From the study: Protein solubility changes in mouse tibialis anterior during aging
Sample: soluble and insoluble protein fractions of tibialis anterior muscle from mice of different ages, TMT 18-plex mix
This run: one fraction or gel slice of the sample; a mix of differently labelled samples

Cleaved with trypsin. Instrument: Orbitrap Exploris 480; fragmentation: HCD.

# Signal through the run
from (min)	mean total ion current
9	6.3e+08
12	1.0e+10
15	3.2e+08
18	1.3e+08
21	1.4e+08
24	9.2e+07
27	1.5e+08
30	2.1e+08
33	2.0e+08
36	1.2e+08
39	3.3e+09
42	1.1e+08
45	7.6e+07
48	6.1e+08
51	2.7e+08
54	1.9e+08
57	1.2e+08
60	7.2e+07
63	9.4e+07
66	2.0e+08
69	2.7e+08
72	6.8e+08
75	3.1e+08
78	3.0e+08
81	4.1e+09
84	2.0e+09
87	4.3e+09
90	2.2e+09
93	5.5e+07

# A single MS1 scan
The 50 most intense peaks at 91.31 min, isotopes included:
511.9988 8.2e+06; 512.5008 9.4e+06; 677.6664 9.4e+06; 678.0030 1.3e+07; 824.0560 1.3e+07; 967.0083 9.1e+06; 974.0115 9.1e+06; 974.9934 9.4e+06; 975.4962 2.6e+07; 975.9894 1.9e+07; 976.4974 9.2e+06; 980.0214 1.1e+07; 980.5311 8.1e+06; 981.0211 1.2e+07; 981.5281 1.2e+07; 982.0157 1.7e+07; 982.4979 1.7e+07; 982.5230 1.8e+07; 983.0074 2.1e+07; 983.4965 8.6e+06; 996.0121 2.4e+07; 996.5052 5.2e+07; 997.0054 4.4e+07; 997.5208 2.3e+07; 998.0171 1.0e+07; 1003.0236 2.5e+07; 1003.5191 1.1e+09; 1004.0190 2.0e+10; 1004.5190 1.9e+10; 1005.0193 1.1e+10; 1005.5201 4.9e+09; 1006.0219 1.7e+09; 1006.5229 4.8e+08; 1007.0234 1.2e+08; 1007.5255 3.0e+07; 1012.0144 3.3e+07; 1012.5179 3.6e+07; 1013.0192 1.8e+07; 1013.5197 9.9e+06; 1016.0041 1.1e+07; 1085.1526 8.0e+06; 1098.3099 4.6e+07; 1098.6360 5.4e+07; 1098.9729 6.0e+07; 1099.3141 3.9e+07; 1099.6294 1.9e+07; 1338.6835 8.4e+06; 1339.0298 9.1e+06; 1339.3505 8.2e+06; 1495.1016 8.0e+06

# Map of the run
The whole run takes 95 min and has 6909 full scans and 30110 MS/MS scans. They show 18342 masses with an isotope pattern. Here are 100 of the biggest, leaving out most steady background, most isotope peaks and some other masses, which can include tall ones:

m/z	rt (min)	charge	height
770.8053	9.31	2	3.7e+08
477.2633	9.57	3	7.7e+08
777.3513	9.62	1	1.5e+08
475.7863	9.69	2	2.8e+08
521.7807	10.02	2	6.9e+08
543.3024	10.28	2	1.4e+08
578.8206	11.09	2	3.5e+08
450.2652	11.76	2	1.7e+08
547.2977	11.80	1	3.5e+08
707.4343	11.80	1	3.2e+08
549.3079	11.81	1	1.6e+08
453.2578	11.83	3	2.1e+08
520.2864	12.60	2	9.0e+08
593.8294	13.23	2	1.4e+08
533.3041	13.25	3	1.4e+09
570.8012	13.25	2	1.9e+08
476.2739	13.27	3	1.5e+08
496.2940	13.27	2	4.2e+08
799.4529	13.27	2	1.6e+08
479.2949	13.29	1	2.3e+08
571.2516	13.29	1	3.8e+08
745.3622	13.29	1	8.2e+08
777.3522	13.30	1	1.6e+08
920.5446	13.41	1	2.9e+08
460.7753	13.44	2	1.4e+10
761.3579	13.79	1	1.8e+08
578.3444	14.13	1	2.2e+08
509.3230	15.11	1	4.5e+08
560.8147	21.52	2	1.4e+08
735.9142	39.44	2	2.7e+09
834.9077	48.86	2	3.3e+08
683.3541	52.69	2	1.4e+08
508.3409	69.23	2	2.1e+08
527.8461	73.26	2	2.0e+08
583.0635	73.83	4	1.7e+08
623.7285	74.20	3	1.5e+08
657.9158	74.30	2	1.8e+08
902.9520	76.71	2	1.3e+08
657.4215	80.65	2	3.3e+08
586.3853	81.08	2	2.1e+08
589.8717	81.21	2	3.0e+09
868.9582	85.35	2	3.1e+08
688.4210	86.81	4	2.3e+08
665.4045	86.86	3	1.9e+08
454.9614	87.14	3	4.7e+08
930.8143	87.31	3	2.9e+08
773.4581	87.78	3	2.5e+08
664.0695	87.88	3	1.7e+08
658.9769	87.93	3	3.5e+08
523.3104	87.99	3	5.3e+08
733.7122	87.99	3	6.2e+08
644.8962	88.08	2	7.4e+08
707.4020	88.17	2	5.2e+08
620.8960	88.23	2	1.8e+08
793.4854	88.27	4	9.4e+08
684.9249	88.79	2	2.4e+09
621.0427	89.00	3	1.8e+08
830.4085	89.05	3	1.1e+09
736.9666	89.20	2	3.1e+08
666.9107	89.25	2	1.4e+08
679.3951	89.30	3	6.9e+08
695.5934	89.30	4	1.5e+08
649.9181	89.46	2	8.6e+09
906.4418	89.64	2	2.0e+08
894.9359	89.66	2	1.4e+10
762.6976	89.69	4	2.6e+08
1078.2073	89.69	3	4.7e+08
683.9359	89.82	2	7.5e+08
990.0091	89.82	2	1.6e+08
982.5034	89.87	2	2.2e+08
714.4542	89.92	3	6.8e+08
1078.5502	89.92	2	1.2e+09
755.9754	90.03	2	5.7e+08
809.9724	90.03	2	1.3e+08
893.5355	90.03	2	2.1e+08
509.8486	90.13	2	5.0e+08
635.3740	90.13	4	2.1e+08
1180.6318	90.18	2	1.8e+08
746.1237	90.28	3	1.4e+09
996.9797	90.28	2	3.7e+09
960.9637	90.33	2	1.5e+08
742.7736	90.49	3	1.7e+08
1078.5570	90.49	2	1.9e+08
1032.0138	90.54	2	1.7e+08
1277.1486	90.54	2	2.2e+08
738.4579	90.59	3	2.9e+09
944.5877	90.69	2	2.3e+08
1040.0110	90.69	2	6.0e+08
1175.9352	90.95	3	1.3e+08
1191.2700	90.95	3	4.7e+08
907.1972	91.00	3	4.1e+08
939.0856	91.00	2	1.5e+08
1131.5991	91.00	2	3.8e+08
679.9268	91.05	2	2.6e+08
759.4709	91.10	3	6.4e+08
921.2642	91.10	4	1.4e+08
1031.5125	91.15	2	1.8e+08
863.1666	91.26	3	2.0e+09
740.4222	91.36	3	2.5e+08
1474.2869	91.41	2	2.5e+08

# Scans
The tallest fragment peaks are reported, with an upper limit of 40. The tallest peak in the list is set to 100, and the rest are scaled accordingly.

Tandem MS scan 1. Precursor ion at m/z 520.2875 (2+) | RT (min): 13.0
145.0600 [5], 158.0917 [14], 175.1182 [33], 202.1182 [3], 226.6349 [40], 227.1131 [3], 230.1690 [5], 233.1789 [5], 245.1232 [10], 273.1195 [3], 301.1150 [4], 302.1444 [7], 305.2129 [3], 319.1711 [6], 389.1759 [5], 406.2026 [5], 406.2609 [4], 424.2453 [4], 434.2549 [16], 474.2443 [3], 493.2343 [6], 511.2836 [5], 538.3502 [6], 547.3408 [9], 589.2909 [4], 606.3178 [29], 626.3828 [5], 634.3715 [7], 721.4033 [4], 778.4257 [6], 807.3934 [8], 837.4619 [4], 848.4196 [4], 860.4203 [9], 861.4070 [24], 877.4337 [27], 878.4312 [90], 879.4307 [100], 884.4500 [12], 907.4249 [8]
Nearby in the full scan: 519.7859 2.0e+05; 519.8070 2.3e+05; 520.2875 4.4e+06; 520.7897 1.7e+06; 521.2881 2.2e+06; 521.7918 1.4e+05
Peak identities:
175.12	y1
319.17	y3
406.20	y4
493.23	y5
606.32	y6
434.25	b1
547.34	b2
634.37	b3
721.40	b4
778.43	b5
158.09	y1-NH3
245.12	y2-NH3
302.14	y3-NH3
389.18	y4-NH3
589.29	y6-NH3
406.26	a1
511.28	parent-H2O++
305.21	cleaved tag
Candidate: [TMTpro]-ELSSGSR (0.99)

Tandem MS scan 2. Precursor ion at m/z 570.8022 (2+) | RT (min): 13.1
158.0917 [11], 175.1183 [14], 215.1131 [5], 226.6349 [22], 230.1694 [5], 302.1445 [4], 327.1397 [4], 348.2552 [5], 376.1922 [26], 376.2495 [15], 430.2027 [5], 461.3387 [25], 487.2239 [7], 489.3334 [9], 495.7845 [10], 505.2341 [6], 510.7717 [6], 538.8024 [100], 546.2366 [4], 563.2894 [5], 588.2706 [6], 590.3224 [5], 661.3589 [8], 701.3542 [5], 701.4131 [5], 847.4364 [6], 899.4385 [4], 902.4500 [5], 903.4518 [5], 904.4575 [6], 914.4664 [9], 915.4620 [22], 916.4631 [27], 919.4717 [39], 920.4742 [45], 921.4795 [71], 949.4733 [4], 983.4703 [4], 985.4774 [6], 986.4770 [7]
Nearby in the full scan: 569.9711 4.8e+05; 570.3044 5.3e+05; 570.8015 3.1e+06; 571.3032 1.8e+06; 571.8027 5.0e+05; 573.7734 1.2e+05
Peak identities:
175.12	y1
376.19	y4
505.23	y5
376.25	b1
489.33	b2
158.09	y1-NH3
215.11	y2-NH3
302.14	y3-NH3
487.22	y5-H2O
588.27	y6-CH4SO
701.35	y7-CH4SO
701.41	b4-CH4SO
348.26	a1
461.34	a2
538.80	parent-CH4SO++
Candidate: [TMTpro]-AIM[Oxidation]EGSGR (0.99)

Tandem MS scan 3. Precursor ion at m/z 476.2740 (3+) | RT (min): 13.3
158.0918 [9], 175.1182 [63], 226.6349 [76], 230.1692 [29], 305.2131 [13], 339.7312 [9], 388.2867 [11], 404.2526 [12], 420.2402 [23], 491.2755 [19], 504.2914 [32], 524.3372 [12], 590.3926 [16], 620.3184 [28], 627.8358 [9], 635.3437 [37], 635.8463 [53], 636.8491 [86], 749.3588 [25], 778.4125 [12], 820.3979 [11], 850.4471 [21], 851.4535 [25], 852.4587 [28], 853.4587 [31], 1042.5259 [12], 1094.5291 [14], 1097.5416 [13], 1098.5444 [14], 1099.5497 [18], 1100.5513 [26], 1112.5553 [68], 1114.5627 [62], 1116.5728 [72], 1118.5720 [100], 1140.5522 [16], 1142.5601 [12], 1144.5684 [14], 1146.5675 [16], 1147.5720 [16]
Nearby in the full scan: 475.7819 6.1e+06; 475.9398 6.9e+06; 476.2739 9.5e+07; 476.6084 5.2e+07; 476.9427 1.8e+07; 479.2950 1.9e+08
Peak identities:
175.12	y1
339.73	y3++
404.25	y4++
504.29	y6++
420.24	b1
491.28	b2
620.32	b3
749.36	b4
820.40	b5
158.09	y1-NH3
590.39	y2-NH3
305.21	cleaved tag
Candidate: [TMTpro]-DAEEAK[TMTpro]R (0.99)

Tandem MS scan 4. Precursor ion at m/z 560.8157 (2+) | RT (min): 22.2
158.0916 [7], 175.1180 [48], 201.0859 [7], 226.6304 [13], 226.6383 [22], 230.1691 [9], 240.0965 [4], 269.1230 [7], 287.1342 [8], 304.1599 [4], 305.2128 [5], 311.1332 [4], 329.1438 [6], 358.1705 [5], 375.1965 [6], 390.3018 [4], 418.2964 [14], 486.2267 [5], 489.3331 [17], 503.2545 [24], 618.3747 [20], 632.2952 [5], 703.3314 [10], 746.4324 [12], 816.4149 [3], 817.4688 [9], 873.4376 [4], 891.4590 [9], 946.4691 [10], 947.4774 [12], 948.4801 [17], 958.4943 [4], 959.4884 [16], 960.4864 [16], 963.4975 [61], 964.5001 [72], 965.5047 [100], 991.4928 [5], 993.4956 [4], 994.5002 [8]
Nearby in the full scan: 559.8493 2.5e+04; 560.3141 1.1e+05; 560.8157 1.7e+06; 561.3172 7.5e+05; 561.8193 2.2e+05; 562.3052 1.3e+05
Peak identities:
175.12	y1
304.16	y2
375.20	y3
503.25	y4
632.30	y5
703.33	y6
418.30	b1
489.33	b2
618.37	b3
746.43	b4
817.47	b5
158.09	y1-NH3
287.13	y2-NH3
358.17	y3-NH3
486.23	y4-NH3
390.30	a1
311.13	int AEQ-H2O
329.14	int AEQ
305.21	cleaved tag
Candidate: [TMTpro]-LAEQAER (0.99)

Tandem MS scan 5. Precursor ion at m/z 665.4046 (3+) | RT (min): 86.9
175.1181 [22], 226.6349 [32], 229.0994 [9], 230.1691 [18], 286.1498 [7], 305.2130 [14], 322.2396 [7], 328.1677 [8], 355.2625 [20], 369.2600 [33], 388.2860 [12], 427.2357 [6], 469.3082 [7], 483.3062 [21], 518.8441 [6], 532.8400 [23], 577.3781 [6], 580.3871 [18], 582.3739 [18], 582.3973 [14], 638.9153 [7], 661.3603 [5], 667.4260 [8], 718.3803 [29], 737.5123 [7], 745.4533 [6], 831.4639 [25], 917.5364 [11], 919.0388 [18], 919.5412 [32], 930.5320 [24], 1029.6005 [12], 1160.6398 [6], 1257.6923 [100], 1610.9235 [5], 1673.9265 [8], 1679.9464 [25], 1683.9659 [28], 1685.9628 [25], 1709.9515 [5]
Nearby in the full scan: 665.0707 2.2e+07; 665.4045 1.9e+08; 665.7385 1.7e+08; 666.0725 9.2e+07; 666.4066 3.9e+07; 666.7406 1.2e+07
Peak identities:
175.12	y1
661.36	y6
718.38	y7
831.46	y8
930.53	y9
1029.60	y10
1160.64	y11
1257.69	y12
737.51	b1
369.26	b1++
483.31	b3++
532.84	b4++
582.37	b5++
638.92	b6++
667.43	b7++
286.15	y2-NH3
745.45	b9-H2O++
229.10	int PM
328.17	int PMV
427.24	int PMVV
305.21	cleaved tag
Candidate: [TMTpro]-K[TMTpro]PMVVLGSSALQR (0.99)

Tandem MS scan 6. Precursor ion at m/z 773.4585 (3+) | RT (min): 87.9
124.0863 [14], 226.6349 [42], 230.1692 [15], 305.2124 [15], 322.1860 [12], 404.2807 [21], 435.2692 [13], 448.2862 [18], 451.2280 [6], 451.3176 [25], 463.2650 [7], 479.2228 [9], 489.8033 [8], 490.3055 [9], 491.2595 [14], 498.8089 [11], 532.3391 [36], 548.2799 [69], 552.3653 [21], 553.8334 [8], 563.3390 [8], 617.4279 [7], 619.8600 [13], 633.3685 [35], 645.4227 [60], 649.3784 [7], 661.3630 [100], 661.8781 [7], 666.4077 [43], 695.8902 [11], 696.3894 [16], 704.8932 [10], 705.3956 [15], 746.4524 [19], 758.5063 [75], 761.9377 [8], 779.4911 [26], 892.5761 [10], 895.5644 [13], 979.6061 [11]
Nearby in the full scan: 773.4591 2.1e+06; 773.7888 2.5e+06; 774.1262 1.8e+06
Peak identities:
451.32	y1
552.37	y2
666.41	y3
779.49	y4
892.58	y5
979.61	y6
490.31	y6++
661.88	y9++
404.28	b1
532.34	b2
645.42	b3
758.51	b4
895.56	b5
448.29	b5++
498.81	b6++
619.86	b8++
649.38	y3-NH3
489.80	b6-H2O++
553.83	b7-H2O++
704.89	b10-H2O++
617.43	a3
305.21	cleaved tag
705.40	b10-H2O++ M+1
Candidate: [TMTpro]-VQLLHTQNTSLINTK[TMTpro] (0.99)

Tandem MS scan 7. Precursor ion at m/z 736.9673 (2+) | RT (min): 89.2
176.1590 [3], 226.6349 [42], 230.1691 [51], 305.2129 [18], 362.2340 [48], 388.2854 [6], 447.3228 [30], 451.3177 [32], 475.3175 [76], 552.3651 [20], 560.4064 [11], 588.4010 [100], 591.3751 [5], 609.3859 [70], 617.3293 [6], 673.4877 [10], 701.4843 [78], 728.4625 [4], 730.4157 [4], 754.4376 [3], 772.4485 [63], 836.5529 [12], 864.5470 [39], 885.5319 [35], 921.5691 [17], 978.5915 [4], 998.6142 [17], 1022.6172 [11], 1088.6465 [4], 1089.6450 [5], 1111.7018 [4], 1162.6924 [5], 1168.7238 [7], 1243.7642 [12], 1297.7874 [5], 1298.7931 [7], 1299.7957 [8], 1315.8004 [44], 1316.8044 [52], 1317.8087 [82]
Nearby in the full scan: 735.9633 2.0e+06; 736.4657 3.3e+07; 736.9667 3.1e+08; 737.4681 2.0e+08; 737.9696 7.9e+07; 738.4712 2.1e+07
Peak identities:
451.32	y1
552.37	y2
609.39	y3
772.45	y4
885.53	y5
998.61	y6
1111.70	y7
362.23	b1
475.32	b2
588.40	b3
701.48	b4
864.55	b5
921.57	b6
1022.62	b7
591.38	y3-H2O
754.44	y4-H2O
447.32	a2
560.41	a3
673.49	a4
836.55	a5
305.21	cleaved tag
Candidate: [TMTpro]-GILLYGTK[TMTpro] (0.99)

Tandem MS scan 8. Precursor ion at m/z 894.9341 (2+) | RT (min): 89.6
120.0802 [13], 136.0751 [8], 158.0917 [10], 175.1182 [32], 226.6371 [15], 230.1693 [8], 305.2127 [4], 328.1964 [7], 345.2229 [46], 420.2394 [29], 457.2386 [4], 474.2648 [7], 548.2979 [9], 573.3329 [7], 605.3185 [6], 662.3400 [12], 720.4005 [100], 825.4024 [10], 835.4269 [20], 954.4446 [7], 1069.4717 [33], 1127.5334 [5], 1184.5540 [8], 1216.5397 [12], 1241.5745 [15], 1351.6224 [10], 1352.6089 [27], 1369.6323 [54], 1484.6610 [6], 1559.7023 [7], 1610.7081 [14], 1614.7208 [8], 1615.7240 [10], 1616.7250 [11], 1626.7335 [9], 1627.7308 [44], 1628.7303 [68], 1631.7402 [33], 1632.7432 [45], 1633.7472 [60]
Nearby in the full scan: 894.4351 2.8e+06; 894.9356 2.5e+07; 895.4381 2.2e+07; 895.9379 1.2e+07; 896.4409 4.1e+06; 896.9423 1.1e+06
Peak identities:
175.12	y1
345.22	y3
474.26	y4
573.33	y5
720.40	y6
835.43	y7
1127.53	y9
1184.55	y10
1241.57	y11
1369.63	y12
420.24	b1
548.30	b2
605.32	b3
662.34	b4
825.40	b5
954.44	b6
1069.47	b7
1216.54	b8
158.09	y1-NH3
328.20	y3-NH3
457.24	y4-NH3
1351.62	y12-H2O
1352.61	y12-NH3
120.08	Imm-F
136.08	Imm-Y
305.21	cleaved tag
Candidate: [TMTpro]-DQGGYEDFVEGLR (0.99)

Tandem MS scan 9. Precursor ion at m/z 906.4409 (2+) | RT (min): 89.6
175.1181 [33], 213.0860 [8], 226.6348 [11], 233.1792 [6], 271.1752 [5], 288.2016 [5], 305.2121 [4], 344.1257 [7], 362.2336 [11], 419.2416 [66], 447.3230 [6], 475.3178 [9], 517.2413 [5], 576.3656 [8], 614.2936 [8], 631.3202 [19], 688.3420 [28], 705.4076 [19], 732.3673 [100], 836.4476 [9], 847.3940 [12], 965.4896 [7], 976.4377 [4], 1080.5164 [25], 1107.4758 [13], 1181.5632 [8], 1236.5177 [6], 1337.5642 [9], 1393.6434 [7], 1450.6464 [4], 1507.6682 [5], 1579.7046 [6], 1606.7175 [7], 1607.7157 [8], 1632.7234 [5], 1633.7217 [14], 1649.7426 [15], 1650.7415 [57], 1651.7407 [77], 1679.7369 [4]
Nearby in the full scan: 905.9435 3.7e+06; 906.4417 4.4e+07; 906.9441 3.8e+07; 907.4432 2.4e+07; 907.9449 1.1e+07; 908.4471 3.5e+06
Peak identities:
175.12	y1
288.20	y2
419.24	y3
631.32	y5
732.37	y6
847.39	y7
976.44	y8
1107.48	y9
1236.52	y10
1337.56	y11
1450.65	y12
362.23	b1
475.32	b2
576.37	b3
705.41	b4
836.45	b5
965.49	b6
1080.52	b7
1181.56	b8
1393.64	b10
271.18	y2-NH3
517.24	y4-NH3
614.29	y5-NH3
447.32	a2
213.09	int PD
344.13	int PDM
305.21	cleaved tag
Candidate: [TMTpro]-GLTEMEDTPDMLR (0.99)

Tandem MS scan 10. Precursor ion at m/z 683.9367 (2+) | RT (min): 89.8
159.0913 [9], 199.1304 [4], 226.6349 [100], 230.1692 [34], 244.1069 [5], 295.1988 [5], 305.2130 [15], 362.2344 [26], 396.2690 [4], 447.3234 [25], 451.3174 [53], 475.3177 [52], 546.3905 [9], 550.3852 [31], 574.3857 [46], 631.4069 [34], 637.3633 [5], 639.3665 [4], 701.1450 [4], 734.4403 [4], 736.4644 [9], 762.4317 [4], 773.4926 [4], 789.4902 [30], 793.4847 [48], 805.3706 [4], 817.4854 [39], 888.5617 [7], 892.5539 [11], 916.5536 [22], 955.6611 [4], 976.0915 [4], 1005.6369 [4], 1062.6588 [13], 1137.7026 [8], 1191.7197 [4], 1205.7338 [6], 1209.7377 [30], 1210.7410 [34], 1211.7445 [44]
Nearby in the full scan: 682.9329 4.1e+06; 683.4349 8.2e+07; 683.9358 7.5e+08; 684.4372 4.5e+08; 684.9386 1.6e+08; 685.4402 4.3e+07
Peak identities:
451.32	y1
550.39	y2
736.46	y3
793.48	y4
892.55	y5
1005.64	y6
362.23	b1
475.32	b2
574.39	b3
631.41	b4
817.49	b5
916.55	b6
447.32	a2
546.39	a3
789.49	a5
888.56	a6
244.11	int GW
159.09	Imm-W
305.21	cleaved tag
Candidate: [TMTpro]-GLVGWVK[TMTpro] (0.99)

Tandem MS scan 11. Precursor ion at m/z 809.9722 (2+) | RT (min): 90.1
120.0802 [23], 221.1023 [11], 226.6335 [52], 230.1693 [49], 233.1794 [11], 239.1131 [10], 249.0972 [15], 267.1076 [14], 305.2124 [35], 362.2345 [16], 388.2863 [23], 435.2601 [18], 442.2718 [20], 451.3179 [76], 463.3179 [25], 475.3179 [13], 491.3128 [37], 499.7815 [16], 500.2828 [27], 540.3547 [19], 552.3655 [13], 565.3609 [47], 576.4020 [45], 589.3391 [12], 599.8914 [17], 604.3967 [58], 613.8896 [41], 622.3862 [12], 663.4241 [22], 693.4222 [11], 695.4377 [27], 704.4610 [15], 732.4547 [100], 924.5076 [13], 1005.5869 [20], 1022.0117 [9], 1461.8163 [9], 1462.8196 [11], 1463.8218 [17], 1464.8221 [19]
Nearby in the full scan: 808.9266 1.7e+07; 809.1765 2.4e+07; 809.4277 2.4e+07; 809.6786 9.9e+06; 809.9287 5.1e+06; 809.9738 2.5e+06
Peak identities:
451.32	y1
695.44	y3
362.23	b1
475.32	b2
622.39	b3
693.42	b4
924.51	b7
120.08	Imm-F
305.21	cleaved tag
Candidate: [TMTpro]-GIFASGSPFK[TMTpro] (0.99)

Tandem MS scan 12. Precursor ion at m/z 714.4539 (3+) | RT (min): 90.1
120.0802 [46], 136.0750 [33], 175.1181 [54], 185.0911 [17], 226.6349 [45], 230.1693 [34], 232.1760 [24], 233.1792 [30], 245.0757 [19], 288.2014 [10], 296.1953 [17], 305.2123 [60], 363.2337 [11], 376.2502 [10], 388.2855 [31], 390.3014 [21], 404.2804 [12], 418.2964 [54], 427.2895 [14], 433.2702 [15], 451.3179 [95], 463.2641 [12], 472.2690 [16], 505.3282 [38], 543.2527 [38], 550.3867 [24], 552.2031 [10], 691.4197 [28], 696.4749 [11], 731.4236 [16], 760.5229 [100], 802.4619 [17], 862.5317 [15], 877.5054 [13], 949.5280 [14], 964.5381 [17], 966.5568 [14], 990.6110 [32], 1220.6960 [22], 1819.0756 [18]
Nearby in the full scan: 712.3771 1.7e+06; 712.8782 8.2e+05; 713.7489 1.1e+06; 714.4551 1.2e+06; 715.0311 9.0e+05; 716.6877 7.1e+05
Peak identities:
451.32	y1
550.39	y2
760.52	y4
862.53	y10++
418.30	b1
505.33	b2
731.42	b4
802.46	b5
949.53	b6
691.42	b7++
390.30	a1
185.09	int SP
877.51	int PEAFK[TMTpro]
120.08	Imm-F
305.21	cleaved tag
Candidate: [TMTpro]-ISPEAFK[TMTpro]PLVK[TMTpro] (0.99)

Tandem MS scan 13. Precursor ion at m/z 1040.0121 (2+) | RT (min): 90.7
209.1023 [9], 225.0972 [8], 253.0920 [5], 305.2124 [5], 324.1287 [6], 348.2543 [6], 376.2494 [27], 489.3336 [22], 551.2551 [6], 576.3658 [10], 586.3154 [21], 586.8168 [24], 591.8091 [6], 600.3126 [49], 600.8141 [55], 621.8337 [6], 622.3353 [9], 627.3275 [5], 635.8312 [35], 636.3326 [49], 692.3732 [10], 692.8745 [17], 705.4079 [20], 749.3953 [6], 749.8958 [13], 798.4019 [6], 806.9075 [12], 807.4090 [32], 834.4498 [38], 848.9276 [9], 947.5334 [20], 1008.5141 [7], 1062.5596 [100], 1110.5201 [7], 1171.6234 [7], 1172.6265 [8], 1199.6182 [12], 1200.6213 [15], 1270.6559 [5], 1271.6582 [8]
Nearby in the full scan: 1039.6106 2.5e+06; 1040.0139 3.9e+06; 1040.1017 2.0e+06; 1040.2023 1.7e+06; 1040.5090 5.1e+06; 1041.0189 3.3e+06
Peak identities:
376.25	b1
489.33	b2
576.37	b3
705.41	b4
834.45	b5
947.53	b6
1062.56	b7
1199.62	b8
600.31	b8++
1270.66	b9
635.83	b9++
692.37	b10++
749.40	b11++
806.91	b12++
798.40	b12-NH3++
348.25	a1
1171.62	a8
209.10	int HA
225.10	int DH-CO
253.09	int DH
324.13	int DHA
305.21	cleaved tag
600.81	b8++ M+1
636.33	b9++ M+1
1172.63	a8 M+1
1200.62	b8 M+1
1271.66	b9 M+1
Candidate: [TMTpro]-AISEELDHALNDM[Oxidation]TSI (0.99)

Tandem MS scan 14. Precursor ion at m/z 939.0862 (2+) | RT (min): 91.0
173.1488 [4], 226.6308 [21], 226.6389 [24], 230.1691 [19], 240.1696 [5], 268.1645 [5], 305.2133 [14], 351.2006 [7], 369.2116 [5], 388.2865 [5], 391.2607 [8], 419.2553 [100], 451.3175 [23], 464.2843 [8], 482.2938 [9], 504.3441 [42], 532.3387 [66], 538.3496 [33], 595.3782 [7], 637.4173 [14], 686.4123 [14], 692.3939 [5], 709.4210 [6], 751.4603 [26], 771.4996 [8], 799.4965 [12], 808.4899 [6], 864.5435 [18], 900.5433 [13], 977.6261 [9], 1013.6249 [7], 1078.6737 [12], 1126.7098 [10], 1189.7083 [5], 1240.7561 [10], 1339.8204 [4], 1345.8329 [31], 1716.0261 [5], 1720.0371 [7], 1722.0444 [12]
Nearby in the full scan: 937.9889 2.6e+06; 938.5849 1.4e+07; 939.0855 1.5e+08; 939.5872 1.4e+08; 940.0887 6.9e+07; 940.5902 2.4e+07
Peak identities:
451.32	y1
538.35	y2
637.42	y3
751.46	y4
864.54	y5
977.63	y6
1078.67	y7
1345.83	y10
419.26	b1
532.34	b2
686.41	b4
799.50	b5
900.54	b6
1013.62	b7
1126.71	b8
1240.76	b9
1339.82	b10
391.26	a1
504.34	a2
771.50	a5
268.16	int IPG
369.21	int PGIT
482.29	int PGITL
595.38	int PGITLL
305.21	cleaved tag
Candidate: [TMTpro]-NIPGITLLNVSK[TMTpro] (0.99)

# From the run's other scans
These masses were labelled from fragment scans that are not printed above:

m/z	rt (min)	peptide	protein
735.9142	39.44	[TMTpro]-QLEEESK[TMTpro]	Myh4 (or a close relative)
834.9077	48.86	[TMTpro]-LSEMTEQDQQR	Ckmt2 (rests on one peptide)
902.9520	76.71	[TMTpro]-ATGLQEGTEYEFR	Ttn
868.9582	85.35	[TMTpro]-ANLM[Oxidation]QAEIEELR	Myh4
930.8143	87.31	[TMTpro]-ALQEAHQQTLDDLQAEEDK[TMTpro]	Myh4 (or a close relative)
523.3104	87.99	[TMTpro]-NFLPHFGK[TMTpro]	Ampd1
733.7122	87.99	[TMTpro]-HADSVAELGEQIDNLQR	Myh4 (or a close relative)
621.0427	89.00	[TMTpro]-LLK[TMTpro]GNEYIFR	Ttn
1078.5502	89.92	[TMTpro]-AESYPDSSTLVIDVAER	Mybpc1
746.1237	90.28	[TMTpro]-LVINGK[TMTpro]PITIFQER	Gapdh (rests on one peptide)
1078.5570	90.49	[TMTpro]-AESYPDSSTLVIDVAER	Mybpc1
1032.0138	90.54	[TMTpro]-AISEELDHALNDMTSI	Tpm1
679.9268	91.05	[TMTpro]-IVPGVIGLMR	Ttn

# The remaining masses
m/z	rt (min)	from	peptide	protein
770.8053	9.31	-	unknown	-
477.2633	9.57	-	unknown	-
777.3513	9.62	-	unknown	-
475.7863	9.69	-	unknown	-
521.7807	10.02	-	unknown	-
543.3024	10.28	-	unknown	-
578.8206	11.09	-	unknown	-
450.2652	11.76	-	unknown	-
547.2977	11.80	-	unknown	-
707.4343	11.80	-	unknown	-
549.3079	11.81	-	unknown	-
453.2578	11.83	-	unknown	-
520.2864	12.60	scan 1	[TMTpro]-ELSSGSR	Ttn
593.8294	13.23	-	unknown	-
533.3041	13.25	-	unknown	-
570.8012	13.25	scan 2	[TMTpro]-AIM[Oxidation]EGSGR	Mybpc1
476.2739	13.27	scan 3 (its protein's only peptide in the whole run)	[TMTpro]-DAEEAK[TMTpro]R	Got2 (rests on one peptide)
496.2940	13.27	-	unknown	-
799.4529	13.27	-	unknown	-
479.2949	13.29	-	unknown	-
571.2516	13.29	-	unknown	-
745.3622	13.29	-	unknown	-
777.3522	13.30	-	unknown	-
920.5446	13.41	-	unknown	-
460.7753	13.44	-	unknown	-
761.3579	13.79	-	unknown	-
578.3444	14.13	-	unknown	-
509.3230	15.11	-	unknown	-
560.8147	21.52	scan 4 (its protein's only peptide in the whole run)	[TMTpro]-LAEQAER	Ywhae (or a close relative) (rests on one peptide)
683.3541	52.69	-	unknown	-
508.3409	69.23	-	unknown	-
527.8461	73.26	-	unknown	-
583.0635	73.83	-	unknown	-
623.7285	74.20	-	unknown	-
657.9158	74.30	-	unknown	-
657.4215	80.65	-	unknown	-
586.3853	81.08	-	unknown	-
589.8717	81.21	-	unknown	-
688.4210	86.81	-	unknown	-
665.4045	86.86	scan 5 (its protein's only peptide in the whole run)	[TMTpro]-K[TMTpro]PMVVLGSSALQR	Ndufs1 (rests on one peptide)
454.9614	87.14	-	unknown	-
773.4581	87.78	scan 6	[TMTpro]-VQLLHTQNTSLINTK[TMTpro]	Myh4 (or a close relative)
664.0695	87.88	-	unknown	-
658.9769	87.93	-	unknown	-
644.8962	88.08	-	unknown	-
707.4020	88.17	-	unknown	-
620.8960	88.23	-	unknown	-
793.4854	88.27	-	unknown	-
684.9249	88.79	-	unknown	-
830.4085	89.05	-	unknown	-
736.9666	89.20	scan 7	[TMTpro]-GILLYGTK[TMTpro]	Acadvl
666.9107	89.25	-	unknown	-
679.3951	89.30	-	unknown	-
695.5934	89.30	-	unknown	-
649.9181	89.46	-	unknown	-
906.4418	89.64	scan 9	[TMTpro]-GLTEMEDTPDMLR	Neb
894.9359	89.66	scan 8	[TMTpro]-DQGGYEDFVEGLR	Myl1
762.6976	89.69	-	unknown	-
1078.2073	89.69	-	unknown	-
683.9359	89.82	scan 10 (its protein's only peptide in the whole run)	[TMTpro]-GLVGWVK[TMTpro]	Acyp2 (rests on one peptide)
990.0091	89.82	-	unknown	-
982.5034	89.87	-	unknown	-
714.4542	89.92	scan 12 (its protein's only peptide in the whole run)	[TMTpro]-ISPEAFK[TMTpro]PLVK[TMTpro]	Dcn (rests on one peptide)
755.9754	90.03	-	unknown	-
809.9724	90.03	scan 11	[TMTpro]-GIFASGSPFK[TMTpro]	Me3
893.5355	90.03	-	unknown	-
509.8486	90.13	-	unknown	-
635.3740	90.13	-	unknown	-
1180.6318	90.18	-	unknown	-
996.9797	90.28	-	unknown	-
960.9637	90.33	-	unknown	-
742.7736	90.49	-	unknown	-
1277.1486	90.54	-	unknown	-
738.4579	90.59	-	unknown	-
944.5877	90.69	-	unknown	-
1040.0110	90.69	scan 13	[TMTpro]-AISEELDHALNDM[Oxidation]TSI	Tpm1
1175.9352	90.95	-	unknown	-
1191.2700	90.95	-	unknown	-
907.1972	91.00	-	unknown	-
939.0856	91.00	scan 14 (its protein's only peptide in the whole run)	[TMTpro]-NIPGITLLNVSK[TMTpro]	Rpl4 (rests on one peptide)
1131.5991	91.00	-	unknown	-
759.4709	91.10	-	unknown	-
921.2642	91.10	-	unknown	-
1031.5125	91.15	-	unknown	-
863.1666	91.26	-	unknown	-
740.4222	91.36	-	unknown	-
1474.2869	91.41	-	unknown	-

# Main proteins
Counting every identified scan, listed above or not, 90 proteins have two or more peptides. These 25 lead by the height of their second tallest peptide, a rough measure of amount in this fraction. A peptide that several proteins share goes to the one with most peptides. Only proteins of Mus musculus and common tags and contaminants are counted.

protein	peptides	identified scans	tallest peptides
Myosin-4 (Myh4, Q5SX39)	39	250	2.0e+10 2.7e+09 6.2e+08
Titin (Ttn, A2ASS6)	49	134	9.0e+08 4.6e+08 2.6e+08
Myosin-binding protein C, slow-type (Mybpc1, A0A571BEN1)	5	22	1.2e+09 1.9e+08 8.0e+07
Filamin-C (Flnc, Q8VHX6)	7	47	1.3e+08 1.1e+08 1.0e+08
Nebulin (Neb, A0A571BF58)	7	32	2.0e+08 8.3e+07 1.6e+07
Very long-chain specific acyl-CoA dehydrogenase, mitochondrial (Acadvl, P50544)	2	3	3.1e+08 7.9e+07
Plectin (Plec, Q9QXS1)	9	26	9.9e+07 5.9e+07 3.3e+07
Glycogen phosphorylase, muscle form (Pygm, Q9WUB3)	4	11	4.8e+07 3.6e+07 7.6e+06
AHNAK nucleoprotein (Ahnak, E9Q616)	2	2	3.1e+07 3.0e+07
NADH dehydrogenase [ubiquinone] flavoprotein 1, mitochondrial (Ndufv1, Q91YT0)	2	3	1.3e+07 1.3e+07
Myosin light chain 1/3, skeletal muscle isoform (Myl1, P05977)	2	31	1.4e+10 9.8e+06
Keratin, type I cytoskeletal 9 (KRT9, P35527, Homo sapiens), a common contaminant	3	10	2.1e+07 8.8e+06 4.2e+06
Talin-1 (Tln1, P26039)	2	2	9.3e+06 8.3e+06
Alpha-actinin-3 (Actn3, O88990)	4	21	2.5e+07 7.5e+06 5.4e+06
Creatine kinase M-type (Ckm, P07310)	3	10	8.4e+07 6.5e+06 7.9e+04
Synaptophysin-like protein 2 (Sypl2, O89104)	2	22	6.9e+06 6.0e+06
Heat shock cognate 71 kDa protein (Hspa8, P63017)	2	7	2.1e+07 5.9e+06
Obscurin (Obscn, A2AAJ9)	3	7	8.6e+06 5.8e+06 3.1e+05
Sarcoplasmic/endoplasmic reticulum calcium ATPase 1 (Atp2a1, Q8R429)	6	16	6.9e+06 5.4e+06 1.0e+06
Actin, alpha skeletal muscle (Acta1, P68134)	11	42	6.6e+07 5.3e+06 4.6e+06
Calreticulin (Calr, P14211)	3	9	7.6e+07 4.9e+06 0
Tenascin XB (Tnxb, A0A5F8MPH8)	3	7	4.6e+06 3.6e+06 9.1e+05
Sorbin and SH3 domain containing 1 (Sorbs1, A0A286YCI8)	2	4	5.0e+07 3.4e+06
Keratin, type I cytoskeletal 10 (Krt10, P02535) (or a close relative), a common contaminant	2	11	7.8e+06 3.2e+06
Prelamin-A/C (Lmna, P48678)	3	27	3.9e+07 2.9e+06 1.8e+06